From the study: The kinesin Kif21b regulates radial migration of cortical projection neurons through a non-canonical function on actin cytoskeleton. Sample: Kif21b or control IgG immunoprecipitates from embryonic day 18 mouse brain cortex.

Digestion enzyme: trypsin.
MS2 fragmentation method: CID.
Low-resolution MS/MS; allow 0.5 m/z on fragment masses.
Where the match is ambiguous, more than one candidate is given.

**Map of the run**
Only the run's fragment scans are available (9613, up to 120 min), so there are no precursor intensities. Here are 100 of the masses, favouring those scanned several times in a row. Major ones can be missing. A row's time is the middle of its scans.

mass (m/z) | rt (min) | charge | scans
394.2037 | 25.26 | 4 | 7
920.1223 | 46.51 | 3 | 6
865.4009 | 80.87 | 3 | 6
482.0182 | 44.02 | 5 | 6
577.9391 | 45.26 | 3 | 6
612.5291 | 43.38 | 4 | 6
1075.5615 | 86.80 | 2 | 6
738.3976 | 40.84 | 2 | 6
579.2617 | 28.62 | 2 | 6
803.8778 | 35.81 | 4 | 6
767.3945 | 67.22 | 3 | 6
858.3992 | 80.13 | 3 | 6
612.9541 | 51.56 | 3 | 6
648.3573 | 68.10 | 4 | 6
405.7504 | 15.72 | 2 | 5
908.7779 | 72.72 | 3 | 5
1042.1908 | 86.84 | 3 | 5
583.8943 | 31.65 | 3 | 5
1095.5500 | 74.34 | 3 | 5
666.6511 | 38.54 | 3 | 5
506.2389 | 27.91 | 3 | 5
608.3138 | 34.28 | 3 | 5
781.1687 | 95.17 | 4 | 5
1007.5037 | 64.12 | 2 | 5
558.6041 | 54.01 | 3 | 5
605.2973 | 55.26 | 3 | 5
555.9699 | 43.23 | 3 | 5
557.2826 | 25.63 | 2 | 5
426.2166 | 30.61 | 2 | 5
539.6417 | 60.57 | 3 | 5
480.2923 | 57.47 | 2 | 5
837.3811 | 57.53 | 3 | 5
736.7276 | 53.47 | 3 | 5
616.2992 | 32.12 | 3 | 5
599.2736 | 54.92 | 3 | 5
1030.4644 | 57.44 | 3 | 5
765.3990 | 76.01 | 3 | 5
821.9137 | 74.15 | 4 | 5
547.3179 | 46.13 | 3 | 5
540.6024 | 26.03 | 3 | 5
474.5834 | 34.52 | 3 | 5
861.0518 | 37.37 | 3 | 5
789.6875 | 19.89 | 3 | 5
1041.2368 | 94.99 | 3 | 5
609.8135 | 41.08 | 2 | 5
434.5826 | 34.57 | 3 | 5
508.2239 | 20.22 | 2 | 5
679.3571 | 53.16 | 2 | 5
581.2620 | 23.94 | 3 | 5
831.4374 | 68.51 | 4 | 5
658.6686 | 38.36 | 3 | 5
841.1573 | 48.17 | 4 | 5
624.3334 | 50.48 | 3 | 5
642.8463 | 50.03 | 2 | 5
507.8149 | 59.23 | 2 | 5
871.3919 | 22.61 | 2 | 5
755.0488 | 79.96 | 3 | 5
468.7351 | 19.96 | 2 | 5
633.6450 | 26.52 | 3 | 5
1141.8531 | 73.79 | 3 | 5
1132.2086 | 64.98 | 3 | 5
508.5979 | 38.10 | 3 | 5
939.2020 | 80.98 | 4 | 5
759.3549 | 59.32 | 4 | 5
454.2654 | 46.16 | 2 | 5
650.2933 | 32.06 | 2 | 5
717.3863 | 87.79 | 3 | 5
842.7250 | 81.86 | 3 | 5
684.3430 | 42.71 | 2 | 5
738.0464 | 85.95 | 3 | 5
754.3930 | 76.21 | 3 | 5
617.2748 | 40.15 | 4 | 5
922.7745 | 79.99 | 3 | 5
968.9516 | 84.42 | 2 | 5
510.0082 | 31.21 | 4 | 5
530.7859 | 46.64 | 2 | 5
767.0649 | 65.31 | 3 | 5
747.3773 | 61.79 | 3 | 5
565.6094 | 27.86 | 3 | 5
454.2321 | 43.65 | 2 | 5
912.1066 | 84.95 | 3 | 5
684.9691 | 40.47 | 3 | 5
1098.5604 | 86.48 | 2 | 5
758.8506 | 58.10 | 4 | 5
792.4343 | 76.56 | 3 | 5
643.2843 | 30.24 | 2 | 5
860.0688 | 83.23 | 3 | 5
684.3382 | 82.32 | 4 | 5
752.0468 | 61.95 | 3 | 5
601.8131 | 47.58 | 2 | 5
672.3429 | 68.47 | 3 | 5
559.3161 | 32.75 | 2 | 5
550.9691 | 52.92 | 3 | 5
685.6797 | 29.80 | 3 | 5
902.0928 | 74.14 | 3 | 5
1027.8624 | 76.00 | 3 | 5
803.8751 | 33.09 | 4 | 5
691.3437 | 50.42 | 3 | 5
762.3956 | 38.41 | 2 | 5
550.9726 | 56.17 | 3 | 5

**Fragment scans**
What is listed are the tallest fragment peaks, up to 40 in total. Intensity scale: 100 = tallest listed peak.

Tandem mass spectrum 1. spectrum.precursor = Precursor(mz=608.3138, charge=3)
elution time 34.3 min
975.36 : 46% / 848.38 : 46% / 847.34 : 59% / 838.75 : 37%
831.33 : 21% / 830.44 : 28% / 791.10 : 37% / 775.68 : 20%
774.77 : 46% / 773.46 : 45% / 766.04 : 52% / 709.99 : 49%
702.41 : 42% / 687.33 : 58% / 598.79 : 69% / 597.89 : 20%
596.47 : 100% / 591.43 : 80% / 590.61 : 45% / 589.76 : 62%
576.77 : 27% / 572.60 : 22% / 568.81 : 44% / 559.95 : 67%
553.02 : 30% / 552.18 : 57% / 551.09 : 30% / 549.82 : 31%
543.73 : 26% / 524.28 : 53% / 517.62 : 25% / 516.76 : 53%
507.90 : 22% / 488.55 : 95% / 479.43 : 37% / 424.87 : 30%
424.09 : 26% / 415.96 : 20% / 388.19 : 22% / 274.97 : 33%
Candidates, best first: {"EIVHIQAGQC(cam)GNQIGAK": "50%", "EIVHLQAGQC(cam)GNQIGAK": "50%"}
Protein: Tubulin beta-2A chain (Tubb2a, Q7TMM9) (or a close relative)
Fragment ions for the first candidate:
- 274.97: y3
- 388.19: y4
- 415.96: b8-H2O(2+) or y8-NH3(2+)
- 424.09: y8(2+)
- 424.87: b8(2+)
- 488.55: y9(2+) or b9(2+)
- 516.76: y10(2+)
- 552.18: y11(2+)
- 568.81: b10(2+)
- 687.33: y7
- 774.77: b14(2+)
- 791.10: y15(2+)
- 838.75: b16(2+)
- 847.34: y8 or y16(2+)
- 975.36: y9

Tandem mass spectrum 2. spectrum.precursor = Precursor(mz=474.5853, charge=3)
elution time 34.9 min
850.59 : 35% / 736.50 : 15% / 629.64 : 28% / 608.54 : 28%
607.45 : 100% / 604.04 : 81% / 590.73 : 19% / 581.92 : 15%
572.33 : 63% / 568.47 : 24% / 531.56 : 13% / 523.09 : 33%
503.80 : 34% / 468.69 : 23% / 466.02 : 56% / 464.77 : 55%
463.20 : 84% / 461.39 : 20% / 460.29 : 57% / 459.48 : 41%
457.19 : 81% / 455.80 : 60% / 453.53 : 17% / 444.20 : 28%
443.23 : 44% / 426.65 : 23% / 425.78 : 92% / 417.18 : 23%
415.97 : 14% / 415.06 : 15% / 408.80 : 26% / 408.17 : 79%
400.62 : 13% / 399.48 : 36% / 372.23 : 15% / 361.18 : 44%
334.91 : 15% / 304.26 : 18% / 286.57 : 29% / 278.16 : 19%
Candidates, best first: {"RTNAENEFVTIK": "99%"}
Protein: Keratin, type II cytoskeletal 1 (KRT1, P04264, Homo sapiens) (or a close relative), a common contaminant
Fragment ions:
- 286.57: b5(2+)
- 304.26: y5(2+)
- 334.91: b6-H2O(2+)
- 361.18: y3
- 372.23: b3
- 408.17: b7(2+)
- 425.78: y7(2+)
- 443.23: b4
- 460.29: y4
- 461.39: y4 iso1
- 468.69: p-H2O(3+)
- 531.56: b9(2+)
- 572.33: b5
- 581.92: b10(2+)
- 607.45: y5
- 608.54: y5 iso1
- 736.50: y6
- 850.59: y7

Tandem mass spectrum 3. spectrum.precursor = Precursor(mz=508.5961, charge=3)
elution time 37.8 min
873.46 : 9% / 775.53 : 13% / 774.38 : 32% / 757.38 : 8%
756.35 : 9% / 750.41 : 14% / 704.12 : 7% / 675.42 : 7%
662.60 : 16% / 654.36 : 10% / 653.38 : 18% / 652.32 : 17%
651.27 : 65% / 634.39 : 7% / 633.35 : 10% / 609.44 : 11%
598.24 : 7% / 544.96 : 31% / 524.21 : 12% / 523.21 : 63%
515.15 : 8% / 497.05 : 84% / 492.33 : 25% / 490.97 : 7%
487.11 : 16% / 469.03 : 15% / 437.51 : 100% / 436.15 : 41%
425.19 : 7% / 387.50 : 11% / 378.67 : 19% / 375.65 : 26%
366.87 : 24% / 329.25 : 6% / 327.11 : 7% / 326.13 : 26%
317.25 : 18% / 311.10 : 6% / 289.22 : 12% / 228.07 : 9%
Candidates, best first: {"VTQGTTSVVQSFNR": "99%"}
Fragment ions:
- 289.22: y2
- 311.10: b3-H2O
- 326.13: y5(2+)
- 375.65: y6(2+)
- 378.67: b8-H2O(2+)
- 425.19: y7(2+)
- 436.15: y3
- 437.51: b9(2+)
- 469.03: y8(2+)
- 487.11: b5
- 492.33: b10-H2O(2+)
- 523.21: y4
- 524.21: y4 iso1
- 544.96: b11(2+)
- 598.24: y11(2+)
- 609.44: b12-H2O(2+)
- 633.35: y5-H2O
- 651.27: y5
- 652.32: y5 iso1
- 653.38: y12-H2O(2+)
- 662.60: y12(2+)
- 750.41: y6
- 756.35: b8-H2O
- 774.38: b8
- 775.53: b8 iso1
- 873.46: b9

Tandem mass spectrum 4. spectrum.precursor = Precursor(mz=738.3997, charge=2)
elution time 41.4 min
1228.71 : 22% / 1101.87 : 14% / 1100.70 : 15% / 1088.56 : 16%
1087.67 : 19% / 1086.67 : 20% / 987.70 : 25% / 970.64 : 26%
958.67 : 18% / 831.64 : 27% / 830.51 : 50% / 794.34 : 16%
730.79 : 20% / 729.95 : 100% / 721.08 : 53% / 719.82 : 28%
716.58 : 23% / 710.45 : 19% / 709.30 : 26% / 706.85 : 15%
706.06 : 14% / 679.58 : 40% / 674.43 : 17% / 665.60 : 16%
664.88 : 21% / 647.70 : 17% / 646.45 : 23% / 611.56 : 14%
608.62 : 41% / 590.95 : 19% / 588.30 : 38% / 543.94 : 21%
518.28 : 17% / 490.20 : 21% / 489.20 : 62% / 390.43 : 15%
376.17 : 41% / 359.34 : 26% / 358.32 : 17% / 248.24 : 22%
Candidates, best first: {"FLEQQNQVLQTK": "99%"}
Protein: Keratin, type II cytoskeletal 2 epidermal (KRT2, P35908, Homo sapiens) (or a close relative), a common contaminant
Fragment ions:
- 248.24: y2
- 358.32: y3-H2O
- 376.17: y3
- 390.43: b3
- 489.20: y4
- 490.20: y4 iso1
- 518.28: b4
- 543.94: y9(2+)
- 588.30: y5
- 608.62: y10(2+)
- 646.45: b5
- 664.88: y11(2+)
- 716.58: y6
- 830.51: y7
- 831.64: y7 iso1
- 958.67: y8
- 970.64: b8-NH3
- 987.70: b8
- 1086.67: y9
- 1100.70: b9
- 1228.71: b10

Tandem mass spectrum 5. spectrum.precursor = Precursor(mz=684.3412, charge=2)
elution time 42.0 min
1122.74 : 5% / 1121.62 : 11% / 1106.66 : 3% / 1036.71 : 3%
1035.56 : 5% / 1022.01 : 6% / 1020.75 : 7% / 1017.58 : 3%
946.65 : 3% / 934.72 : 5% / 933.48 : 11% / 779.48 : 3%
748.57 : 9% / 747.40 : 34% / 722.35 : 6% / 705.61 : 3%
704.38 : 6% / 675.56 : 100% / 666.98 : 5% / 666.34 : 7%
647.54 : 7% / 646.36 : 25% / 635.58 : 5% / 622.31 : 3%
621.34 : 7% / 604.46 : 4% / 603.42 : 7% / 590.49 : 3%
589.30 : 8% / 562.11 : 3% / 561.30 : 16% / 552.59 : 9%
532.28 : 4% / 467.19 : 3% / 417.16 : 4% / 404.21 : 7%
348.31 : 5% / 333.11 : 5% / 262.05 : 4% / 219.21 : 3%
Candidates, best first: {"VFTSWTGGGAAASR": "99%"}
Protein: Protease 1 (P15636, Achromobacter lyticus), a common contaminant
Fragment ions:
- 219.21: a2
- 262.05: y2
- 333.11: y3
- 348.31: b3
- 404.21: y4
- 417.16: b4-H2O
- 467.19: y10(2+)
- 532.28: y6
- 552.59: y12-H2O(2+)
- 561.30: y12(2+)
- 589.30: y7
- 590.49: y7 iso1
- 603.42: b5-H2O
- 621.34: b5
- 622.31: b5 iso1
- 646.36: y8
- 647.54: y8 iso1
- 675.56: p-H2O(2+)
- 704.38: b6-H2O
- 722.35: b6
- 747.40: y9
- 748.57: y9 iso1
- 779.48: b7
- 933.48: y10
- 1017.58: b11-H2O
- 1035.56: b11
- 1036.71: b11 iso1
- 1106.66: b12
- 1121.62: y12
- 1122.74: y12 iso1

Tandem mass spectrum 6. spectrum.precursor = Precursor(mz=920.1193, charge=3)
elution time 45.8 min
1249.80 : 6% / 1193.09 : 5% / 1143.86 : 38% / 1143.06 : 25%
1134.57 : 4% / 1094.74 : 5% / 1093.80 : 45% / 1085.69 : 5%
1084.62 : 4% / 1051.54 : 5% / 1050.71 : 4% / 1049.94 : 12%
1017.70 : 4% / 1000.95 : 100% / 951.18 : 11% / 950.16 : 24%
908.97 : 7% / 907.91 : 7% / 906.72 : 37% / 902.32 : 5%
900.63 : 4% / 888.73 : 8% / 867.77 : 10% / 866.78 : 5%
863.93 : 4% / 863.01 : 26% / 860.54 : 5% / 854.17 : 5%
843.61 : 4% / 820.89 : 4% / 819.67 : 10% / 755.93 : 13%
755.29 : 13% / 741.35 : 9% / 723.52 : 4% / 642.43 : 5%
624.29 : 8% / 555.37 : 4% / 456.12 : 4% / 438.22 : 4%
Candidates, best first: {"SLSSVVSVTSSSQPVTC(cam)NVAHPATNTK": "90%"}
Fragment ions:
- 555.37: b6-H2O
- 642.43: b7-H2O
- 741.35: b8-H2O
- 755.29: y14(2+)
- 819.67: y15(2+)
- 860.54: b9
- 863.01: y16(2+)
- 906.72: y17(2+)
- 950.16: y18(2+)
- 1000.95: y19(2+)
- 1049.94: y20(2+)
- 1084.62: y21-H2O(2+)
- 1093.80: y21(2+)
- 1143.06: y22(2+)
- 1249.80: b13

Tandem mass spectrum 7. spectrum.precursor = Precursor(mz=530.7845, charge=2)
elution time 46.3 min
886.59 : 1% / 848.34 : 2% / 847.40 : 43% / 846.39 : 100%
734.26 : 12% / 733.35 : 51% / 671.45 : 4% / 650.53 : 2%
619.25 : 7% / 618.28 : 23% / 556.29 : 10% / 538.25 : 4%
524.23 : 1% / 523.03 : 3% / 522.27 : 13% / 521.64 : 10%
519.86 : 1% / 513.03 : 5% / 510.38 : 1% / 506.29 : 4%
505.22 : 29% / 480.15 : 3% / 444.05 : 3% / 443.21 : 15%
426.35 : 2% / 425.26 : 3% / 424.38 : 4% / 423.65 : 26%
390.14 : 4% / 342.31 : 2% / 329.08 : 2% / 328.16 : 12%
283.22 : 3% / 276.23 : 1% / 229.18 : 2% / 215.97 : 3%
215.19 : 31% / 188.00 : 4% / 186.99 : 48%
Candidates, best first: {"TLLDIDNTR": "99%"}
Protein: Keratin, type I cytoskeletal 9 (KRT9, P35527, Homo sapiens) (or a close relative), a common contaminant
Fragment ions:
- 186.99: a2
- 215.19: b2
- 328.16: b3
- 390.14: y3
- 423.65: y7(2+)
- 443.21: b4
- 444.05: b4 iso1
- 480.15: y8(2+)
- 505.22: y4
- 506.29: y4 iso1
- 521.64: p-H2O(2+)
- 538.25: b5-H2O
- 556.29: b5
- 618.28: y5
- 619.25: y5 iso1
- 671.45: b6
- 733.35: y6
- 734.26: y6 iso1
- 846.39: y7
- 847.40: y7 iso1

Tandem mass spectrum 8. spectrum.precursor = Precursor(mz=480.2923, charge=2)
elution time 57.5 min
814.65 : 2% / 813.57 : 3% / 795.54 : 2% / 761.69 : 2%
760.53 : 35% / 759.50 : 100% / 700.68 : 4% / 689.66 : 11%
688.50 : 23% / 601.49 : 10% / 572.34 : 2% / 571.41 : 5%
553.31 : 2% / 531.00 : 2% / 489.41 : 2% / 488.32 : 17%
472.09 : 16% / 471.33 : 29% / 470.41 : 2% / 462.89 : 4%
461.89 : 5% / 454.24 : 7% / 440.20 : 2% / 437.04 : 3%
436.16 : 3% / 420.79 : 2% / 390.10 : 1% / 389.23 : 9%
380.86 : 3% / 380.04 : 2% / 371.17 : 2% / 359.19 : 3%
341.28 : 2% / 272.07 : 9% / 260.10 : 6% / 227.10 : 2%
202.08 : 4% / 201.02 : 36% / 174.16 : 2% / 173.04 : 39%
Candidates, best first: {"SLASLVEIK": "99%"}
Protein: Kinesin-like protein KIF21B (Kif21b, Q9QXL1)
Fragment ions:
- 173.04: a2
- 201.02: b2
- 260.10: y2
- 272.07: b3
- 359.19: b4
- 389.23: y3
- 390.10: y3 iso1
- 454.24: b5-H2O
- 488.32: y4
- 489.41: y4 iso1
- 571.41: b6
- 572.34: b6 iso1
- 601.49: y5
- 688.50: y6
- 689.66: y6 iso1
- 759.50: y7
- 760.53: y7 iso1
- 813.57: b8
- 814.65: b8 iso1

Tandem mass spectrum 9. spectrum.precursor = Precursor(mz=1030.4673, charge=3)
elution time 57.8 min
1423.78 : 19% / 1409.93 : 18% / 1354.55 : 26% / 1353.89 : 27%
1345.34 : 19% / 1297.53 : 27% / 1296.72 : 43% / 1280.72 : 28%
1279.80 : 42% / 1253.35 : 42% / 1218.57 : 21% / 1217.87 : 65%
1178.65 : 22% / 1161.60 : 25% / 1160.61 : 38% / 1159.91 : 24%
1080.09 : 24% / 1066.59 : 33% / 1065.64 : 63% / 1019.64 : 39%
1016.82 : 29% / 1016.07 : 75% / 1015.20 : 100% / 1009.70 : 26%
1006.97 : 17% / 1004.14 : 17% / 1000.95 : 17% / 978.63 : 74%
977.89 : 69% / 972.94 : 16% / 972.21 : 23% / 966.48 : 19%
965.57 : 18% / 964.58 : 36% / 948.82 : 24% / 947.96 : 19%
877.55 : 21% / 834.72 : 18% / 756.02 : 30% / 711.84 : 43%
Candidates, best first: {"(cam)-TPQNSADC(cam)TYNLSSTLTLTSTQYNSHK": "45%", "another sequence or form": "55%"}
Fragment ions:
- 834.72: y15(2+)
- 877.55: y7
- 964.58: y8
- 965.57: y8 iso1
- 977.89: y26(3+)
- 1004.14: b18-H2O(2+)
- 1065.64: y9
- 1066.59: y9 iso1
- 1080.09: y19(2+)
- 1178.65: y10
- 1217.87: y21(2+)
- 1253.35: y22(2+)
- 1279.80: y11
- 1280.72: y11 iso1
- 1296.72: y23(2+)
- 1353.89: y24(2+)

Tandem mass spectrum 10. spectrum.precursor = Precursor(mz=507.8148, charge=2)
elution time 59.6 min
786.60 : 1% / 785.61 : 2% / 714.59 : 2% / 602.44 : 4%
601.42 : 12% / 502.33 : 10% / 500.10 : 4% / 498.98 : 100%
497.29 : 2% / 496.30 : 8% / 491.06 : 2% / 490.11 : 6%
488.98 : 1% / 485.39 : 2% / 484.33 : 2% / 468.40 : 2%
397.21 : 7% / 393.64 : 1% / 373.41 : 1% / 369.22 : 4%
Candidates, best first: {"QTALVELLK": "99%"}
Protein: Albumin (ALB, P02769, Bos taurus), a common contaminant
Fragment ions:
- 397.21: b4-NH3
- 484.33: y4-H2O
- 496.30: b5-NH3
- 497.29: b5-NH3 iso1
- 498.98: p-H2O(2+)
- 502.33: y4
- 601.42: y5
- 602.44: y5 iso1
- 714.59: y6

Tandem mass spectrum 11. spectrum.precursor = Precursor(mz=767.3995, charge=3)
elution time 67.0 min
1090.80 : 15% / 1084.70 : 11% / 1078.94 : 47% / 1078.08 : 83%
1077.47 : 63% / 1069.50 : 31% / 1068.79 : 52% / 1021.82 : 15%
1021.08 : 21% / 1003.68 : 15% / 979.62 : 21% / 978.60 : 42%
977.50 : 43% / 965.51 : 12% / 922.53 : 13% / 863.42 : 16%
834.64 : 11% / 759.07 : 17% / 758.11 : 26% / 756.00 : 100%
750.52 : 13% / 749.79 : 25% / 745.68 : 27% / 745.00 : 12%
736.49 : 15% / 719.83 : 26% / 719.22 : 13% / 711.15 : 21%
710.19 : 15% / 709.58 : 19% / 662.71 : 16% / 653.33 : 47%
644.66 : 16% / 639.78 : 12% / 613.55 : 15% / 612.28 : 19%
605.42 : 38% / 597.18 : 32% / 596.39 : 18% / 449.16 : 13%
Candidates, best first: {"IITHPNFN(deam)GNTLDNDIM(ox)LIK": "50%", "IITHPN(deam)FNGNTLDNDIM(ox)LIK": "10%", "IITHPNFNGNTLDN(deam)DIM(ox)LIK": "5%", "IITHPNFNGN(deam)TLDNDIM(ox)LIK": "5%", "another sequence or form": "30%"}
Protein: Trypsin (P00761, Sus scrofa), a common contaminant, if the peptide is right
Fragment ions for the first candidate:
- 596.39: y10(2+)
- 653.33: y11(2+)
- 662.71: b12(2+)
- 719.83: b13(2+)
- 834.64: b15(2+)
- 977.50: y8
- 1021.08: b18(2+)
- 1077.47: b19(2+)
- 1090.80: y9

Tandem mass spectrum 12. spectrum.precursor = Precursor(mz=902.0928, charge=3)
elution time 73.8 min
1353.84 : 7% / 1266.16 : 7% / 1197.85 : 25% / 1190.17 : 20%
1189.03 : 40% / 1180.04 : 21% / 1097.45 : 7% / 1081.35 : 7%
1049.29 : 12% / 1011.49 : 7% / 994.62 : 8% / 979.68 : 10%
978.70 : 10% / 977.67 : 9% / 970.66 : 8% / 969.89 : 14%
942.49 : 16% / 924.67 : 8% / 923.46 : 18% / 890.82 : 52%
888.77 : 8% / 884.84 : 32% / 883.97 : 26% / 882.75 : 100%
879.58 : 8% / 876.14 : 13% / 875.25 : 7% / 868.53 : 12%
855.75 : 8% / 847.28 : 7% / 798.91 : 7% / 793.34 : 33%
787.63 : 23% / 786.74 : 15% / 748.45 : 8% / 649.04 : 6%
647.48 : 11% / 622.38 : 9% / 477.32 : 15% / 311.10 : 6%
Candidates, best first: {"YFPDVTVTW(ox)EVDGTTQTTGIENSK": "35%", "another sequence or form": "65%"}
Fragment ions:
- 311.10: b2
- 477.32: y4
- 622.38: b5
- 647.48: y6
- 748.45: y7
- 855.75: b15-H2O(2+)
- 882.75: y16-H2O(2+)
- 923.46: b8
- 977.67: y9
- 1049.29: b19-H2O(2+)
- 1189.03: y22-H2O(2+) or y22-NH3(2+)
- 1197.85: y22(2+)
- 1353.84: b11

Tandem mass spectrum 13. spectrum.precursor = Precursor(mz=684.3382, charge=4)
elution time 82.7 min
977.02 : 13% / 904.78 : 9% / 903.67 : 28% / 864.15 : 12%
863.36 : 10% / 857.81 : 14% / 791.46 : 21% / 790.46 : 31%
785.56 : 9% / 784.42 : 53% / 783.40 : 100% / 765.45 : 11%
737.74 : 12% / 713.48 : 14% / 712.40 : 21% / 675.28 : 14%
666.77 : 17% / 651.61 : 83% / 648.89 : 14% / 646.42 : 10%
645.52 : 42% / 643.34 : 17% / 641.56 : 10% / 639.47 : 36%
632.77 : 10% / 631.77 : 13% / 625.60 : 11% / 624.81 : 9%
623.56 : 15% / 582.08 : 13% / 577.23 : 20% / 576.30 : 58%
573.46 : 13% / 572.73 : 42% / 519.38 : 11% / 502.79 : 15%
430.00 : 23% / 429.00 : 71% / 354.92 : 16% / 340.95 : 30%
Candidates, best first: {"APSVFPLAPC(cam)C(cam)GDTPSSTVTLGC(cam)LVK": "90%"}
Fragment ions:
- 519.38: y4
- 576.30: y5
- 577.23: y5 iso1
- 712.40: b7
- 765.45: b8-H2O
- 783.40: b8
- 784.42: b8 iso1
- 790.46: y7

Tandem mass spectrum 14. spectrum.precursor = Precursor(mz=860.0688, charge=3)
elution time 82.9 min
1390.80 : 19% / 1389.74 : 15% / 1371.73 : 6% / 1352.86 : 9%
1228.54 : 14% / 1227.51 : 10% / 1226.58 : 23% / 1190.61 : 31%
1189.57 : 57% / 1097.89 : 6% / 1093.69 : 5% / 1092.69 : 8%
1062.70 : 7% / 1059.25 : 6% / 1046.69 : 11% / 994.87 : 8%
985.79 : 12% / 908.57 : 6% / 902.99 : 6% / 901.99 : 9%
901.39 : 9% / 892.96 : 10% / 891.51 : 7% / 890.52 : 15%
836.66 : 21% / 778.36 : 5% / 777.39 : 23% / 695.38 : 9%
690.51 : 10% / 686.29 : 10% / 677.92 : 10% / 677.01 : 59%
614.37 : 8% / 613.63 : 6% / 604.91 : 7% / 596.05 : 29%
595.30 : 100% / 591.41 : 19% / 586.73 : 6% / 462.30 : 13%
Candidates, best first: {"SVSLTC(cam)M(ox)INGFYPSDISVEWEK": "90%"}
Fragment ions:
- 462.30: y3
- 591.41: y4
- 595.30: y10(2+)
- 604.91: b11-H2O(2+)
- 677.01: y11(2+)
- 686.29: b12-H2O(2+)
- 690.51: y5
- 695.38: b12(2+)
- 777.39: y6
- 778.36: y6 iso1
- 890.52: y7
- 891.51: y7 iso1
- 901.39: b16(2+)
- 908.57: b8
- 985.79: b18-H2O(2+)
- 994.87: b18(2+)
- 1059.25: b19(2+)
- 1062.70: b10-NH3
- 1092.69: y9
- 1093.69: y9 iso1
- 1189.57: y10
- 1190.61: y10 iso1
- 1226.58: b11
- 1227.51: b11 iso1
- 1352.86: y11
- 1371.73: b12-H2O
- 1389.74: b12

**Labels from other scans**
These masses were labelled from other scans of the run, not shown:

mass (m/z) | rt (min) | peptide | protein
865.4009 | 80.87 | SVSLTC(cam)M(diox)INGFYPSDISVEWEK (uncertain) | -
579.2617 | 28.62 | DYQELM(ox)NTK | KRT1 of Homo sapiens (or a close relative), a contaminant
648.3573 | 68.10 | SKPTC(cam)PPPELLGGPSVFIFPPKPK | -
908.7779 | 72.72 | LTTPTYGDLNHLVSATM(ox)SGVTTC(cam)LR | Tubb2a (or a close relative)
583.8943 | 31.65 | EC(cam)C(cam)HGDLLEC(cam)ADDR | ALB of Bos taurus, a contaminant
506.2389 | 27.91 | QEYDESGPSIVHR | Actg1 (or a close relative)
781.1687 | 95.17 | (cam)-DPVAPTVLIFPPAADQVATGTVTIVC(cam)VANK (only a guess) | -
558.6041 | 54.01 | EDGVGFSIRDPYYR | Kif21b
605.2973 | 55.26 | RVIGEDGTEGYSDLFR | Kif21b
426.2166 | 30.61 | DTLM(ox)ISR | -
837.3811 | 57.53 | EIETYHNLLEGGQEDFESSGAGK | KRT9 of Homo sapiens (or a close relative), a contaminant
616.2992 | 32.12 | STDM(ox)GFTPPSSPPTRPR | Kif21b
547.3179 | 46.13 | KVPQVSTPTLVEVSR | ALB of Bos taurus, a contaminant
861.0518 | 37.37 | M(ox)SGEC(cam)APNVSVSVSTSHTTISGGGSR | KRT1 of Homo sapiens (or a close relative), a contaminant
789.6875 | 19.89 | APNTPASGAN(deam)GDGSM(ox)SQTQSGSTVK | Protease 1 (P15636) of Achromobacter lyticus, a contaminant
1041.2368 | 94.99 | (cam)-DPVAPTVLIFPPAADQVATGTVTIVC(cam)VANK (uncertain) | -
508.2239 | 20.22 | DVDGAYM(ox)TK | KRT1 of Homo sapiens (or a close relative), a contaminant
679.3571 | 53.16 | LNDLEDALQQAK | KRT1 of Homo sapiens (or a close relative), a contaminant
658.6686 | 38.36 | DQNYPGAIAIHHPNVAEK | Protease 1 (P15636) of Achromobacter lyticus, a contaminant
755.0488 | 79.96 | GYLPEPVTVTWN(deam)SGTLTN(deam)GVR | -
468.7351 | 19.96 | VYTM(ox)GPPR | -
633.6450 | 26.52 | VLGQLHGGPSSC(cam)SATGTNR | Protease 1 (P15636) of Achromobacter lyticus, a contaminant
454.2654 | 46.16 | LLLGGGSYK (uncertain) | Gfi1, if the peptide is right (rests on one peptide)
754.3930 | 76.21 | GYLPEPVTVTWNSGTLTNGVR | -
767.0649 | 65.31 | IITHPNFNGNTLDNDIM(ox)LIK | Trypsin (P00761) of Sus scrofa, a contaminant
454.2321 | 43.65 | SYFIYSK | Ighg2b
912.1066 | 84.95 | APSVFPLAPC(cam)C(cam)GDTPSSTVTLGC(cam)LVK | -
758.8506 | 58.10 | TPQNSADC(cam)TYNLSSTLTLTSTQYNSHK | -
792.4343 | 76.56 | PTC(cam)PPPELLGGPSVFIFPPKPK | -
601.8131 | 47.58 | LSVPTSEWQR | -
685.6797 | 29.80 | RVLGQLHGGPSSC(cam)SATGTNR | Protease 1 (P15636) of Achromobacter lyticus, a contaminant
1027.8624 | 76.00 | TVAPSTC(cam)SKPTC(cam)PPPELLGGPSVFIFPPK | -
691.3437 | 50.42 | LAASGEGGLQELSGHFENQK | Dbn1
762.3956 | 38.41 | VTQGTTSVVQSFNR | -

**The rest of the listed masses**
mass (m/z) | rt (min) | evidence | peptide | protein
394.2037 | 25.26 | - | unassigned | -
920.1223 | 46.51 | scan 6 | SLSSVVSVTSSSQPVTC(cam)NVAHPATNTK | -
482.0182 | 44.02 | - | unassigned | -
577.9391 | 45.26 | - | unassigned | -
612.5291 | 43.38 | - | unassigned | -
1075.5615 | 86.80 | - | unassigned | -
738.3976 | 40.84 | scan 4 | FLEQQNQVLQTK | KRT2 of Homo sapiens (or a close relative), a contaminant
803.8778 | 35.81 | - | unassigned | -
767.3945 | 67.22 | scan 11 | IITHPNFN(deam)GNTLDNDIM(ox)LIK (uncertain) | Trypsin (P00761) of Sus scrofa, a contaminant, if the peptide is right
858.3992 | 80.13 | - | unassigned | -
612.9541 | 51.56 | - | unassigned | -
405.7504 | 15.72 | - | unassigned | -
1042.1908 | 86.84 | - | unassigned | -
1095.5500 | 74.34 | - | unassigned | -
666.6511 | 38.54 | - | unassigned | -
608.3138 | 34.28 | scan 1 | EIVHIQAGQC(cam)GNQIGAK (I or L uncertain) | Tubb2a (or a close relative)
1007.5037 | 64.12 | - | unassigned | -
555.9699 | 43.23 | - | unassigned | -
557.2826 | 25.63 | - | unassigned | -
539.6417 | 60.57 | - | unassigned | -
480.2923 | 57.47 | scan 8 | SLASLVEIK | Kif21b
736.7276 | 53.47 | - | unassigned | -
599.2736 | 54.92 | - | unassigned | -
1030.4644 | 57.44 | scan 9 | (cam)-TPQNSADC(cam)TYNLSSTLTLTSTQYNSHK (only a guess) | -
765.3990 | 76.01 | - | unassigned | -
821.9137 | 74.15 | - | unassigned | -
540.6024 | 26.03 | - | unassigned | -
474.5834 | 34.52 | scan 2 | RTNAENEFVTIK | KRT1 of Homo sapiens (or a close relative), a contaminant
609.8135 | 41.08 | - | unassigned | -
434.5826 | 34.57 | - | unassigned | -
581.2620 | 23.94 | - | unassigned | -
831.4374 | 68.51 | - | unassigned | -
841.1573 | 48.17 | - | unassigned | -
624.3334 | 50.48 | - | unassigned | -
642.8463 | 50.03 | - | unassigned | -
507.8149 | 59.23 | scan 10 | QTALVELLK | ALB of Bos taurus, a contaminant
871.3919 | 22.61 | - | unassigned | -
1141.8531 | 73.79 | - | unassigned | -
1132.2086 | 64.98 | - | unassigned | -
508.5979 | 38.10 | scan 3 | VTQGTTSVVQSFNR | -
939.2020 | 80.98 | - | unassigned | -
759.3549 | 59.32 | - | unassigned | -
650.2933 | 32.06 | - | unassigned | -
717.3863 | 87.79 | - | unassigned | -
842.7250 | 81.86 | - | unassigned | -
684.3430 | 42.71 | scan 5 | VFTSWTGGGAAASR | Protease 1 (P15636) of Achromobacter lyticus, a contaminant
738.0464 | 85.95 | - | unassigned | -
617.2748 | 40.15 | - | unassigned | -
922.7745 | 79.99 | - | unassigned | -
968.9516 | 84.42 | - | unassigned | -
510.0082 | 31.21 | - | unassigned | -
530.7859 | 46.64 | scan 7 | TLLDIDNTR | KRT9 of Homo sapiens (or a close relative), a contaminant
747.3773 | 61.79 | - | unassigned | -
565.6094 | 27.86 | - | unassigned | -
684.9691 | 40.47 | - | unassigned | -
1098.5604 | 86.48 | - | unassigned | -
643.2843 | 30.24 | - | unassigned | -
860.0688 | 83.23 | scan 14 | SVSLTC(cam)M(ox)INGFYPSDISVEWEK | -
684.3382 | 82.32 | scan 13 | APSVFPLAPC(cam)C(cam)GDTPSSTVTLGC(cam)LVK | -
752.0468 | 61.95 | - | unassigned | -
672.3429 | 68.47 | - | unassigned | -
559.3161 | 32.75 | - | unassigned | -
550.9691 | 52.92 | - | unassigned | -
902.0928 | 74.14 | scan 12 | YFPDVTVTW(ox)EVDGTTQTTGIENSK (only a guess) | -
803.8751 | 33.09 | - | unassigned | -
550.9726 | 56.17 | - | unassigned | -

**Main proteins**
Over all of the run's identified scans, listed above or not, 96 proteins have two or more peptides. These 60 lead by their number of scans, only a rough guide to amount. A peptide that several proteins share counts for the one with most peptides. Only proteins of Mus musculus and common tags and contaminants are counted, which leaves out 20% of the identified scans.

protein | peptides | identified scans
Kinesin-like protein KIF21B (Kif21b, Q9QXL1) | 71 | 351
Albumin (ALB, P02769, Bos taurus), a common contaminant | 40 | 168
Keratin, type II cytoskeletal 1 (KRT1, P04264, Homo sapiens), a common contaminant | 25 | 146
Keratin, type I cytoskeletal 10 (KRT10, P13645, Homo sapiens), a common contaminant | 25 | 119
Protease 1 (P15636, Achromobacter lyticus), a common contaminant | 11 | 118
Keratin, type II cytoskeletal 2 epidermal (KRT2, P35908, Homo sapiens), a common contaminant | 36 | 107
Keratin, type I cytoskeletal 9 (KRT9, P35527, Homo sapiens), a common contaminant | 23 | 106
Actin, cytoplasmic 2 (Actg1, P63260) | 18 | 98
Tubulin beta-2A chain (Tubb2a, Q7TMM9) | 17 | 59
Trypsin (P00761, Sus scrofa), a common contaminant | 9 | 44
Keratin, type I cytoskeletal 14 (KRT14, P02533, Homo sapiens), a common contaminant | 16 | 39
Tubulin alpha-1A chain (Tuba1a, P68369) (or a close relative) | 13 | 38
Keratin, type II cytoskeletal 5 (KRT5, P13647, Homo sapiens), a common contaminant | 20 | 34
Heat shock cognate 71 kDa protein (Hspa8, P63017) | 14 | 29
Unconventional myosin-Va (Myo5a, Q99104) | 21 | 26
Dihydrolipoyllysine-residue acetyltransferase component of pyruvate dehydrogenase complex, mitochondrial (Dlat, Q8BMF4) | 13 | 26
Pyruvate dehydrogenase E1 component subunit alpha, somatic form, mitochondrial (Pdha1, P35486) | 9 | 23
Pyruvate dehydrogenase E1 component subunit beta, mitochondrial (Pdhb, Q9D051) | 9 | 23
Keratin, type II cytoskeletal 6A (KRT6A, P02538, Homo sapiens), a common contaminant | 12 | 22
Drebrin (Dbn1, Q9QXS6) | 10 | 22
14-3-3 protein epsilon (Ywhae, P62259) | 8 | 17
Immunoglobulin G-binding protein A (spa, P38507, Staphylococcus aureus), a common contaminant | 6 | 17
Microtubule-associated protein 1B (Map1b, P14873) | 13 | 15
Kinesin-like protein KIF21A (Kif21a, Q9QXL2) | 11 | 15
Keratin, type I cytoskeletal 16 (KRT16, P08779, Homo sapiens), a common contaminant | 8 | 12
14-3-3 protein theta (Ywhaq, P68254) | 5 | 12
Myosin-10 (Myh10, Q61879) | 8 | 11
14-3-3 protein gamma (Ywhag, P61982) | 6 | 10
Tubulin beta-5 chain (Tubb5, P99024) | 4 | 10
Small ribosomal subunit protein eS17 (Rps17, P63276) | 4 | 10
Immunoglobulin heavy constant gamma 2B (Ighg2b, P01867) | 4 | 9
eIF-2-alpha kinase GCN2 (Eif2ak4, Q9QZ05) | 8 | 8
Brain acid soluble protein 1 (Basp1, Q91XV3) | 7 | 8
Alanyl-tRNA editing protein Aarsd1 (Aarsd1, Q3THG9) | 5 | 7
Calmodulin-1 (Calm1, P0DP26) | 4 | 7
Immunoglobulin G-binding protein G (spg, P06654, Streptococcus sp.), a common contaminant | 4 | 7
Alpha-S1-casein (CSN1S1, P02662, Bos taurus), a common contaminant | 4 | 7
14-3-3 protein zeta/delta (Ywhaz, P63101) | 3 | 7
Small ribosomal subunit protein uS13 (Rps18, P62270) | 5 | 6
Protein-L-isoaspartate(D-aspartate) O-methyltransferase (Pcmt1, P23506) | 4 | 6
Ubiquitin-ribosomal protein eS31 fusion protein (Rps27a, P62983) | 3 | 6
Glutamine--fructose-6-phosphate aminotransferase [isomerizing] 1 (Gfpt1, P47856) | 4 | 5
Hemoglobin subunit beta-2 (Hbb-b2, P02089) | 4 | 5
SCY1-like protein 2 (Scyl2, Q8CFE4) | 4 | 5
Heat shock protein HSP 90-beta (Hsp90ab1, P11499) | 4 | 4
Tubulin beta-3 chain (Tubb3, Q9ERD7) | 3 | 4
Cofilin-1 (Cfl1, P18760) | 3 | 4
Myristoylated alanine-rich C-kinase substrate (Marcks, P26645) | 3 | 4
Elongation factor 1-alpha 1 (Eef1a1, P10126) | 3 | 4
Histone H1.4 (H1-4, P43274) | 3 | 4
Keratin, type I cytoskeletal 17 (Krt17, Q9QWL7), a common contaminant | 3 | 4
Microtubule-associated protein 2 (Map2, P20357) | 3 | 4
Cleavage and polyadenylation specificity factor subunit 5 (Nudt21, Q9CQF3) | 3 | 4
Dihydropyrimidinase-related protein 3 (Dpysl3, Q62188) | 3 | 4
Small ribosomal subunit protein uS14 (Rps29, P62274) | 2 | 4
Large ribosomal subunit protein eL22 (Rpl22, P67984) | 2 | 4
Cleavage and polyadenylation specificity factor subunit 6 (Cpsf6, Q6NVF9) | 2 | 4
Large ribosomal subunit protein uL10 (Rplp0, P14869) | 2 | 4
Beta-lactoglobulin (LGB, P02754, Bos taurus), a common contaminant | 2 | 4
Coronin-1C (Coro1c, Q9WUM4) | 3 | 3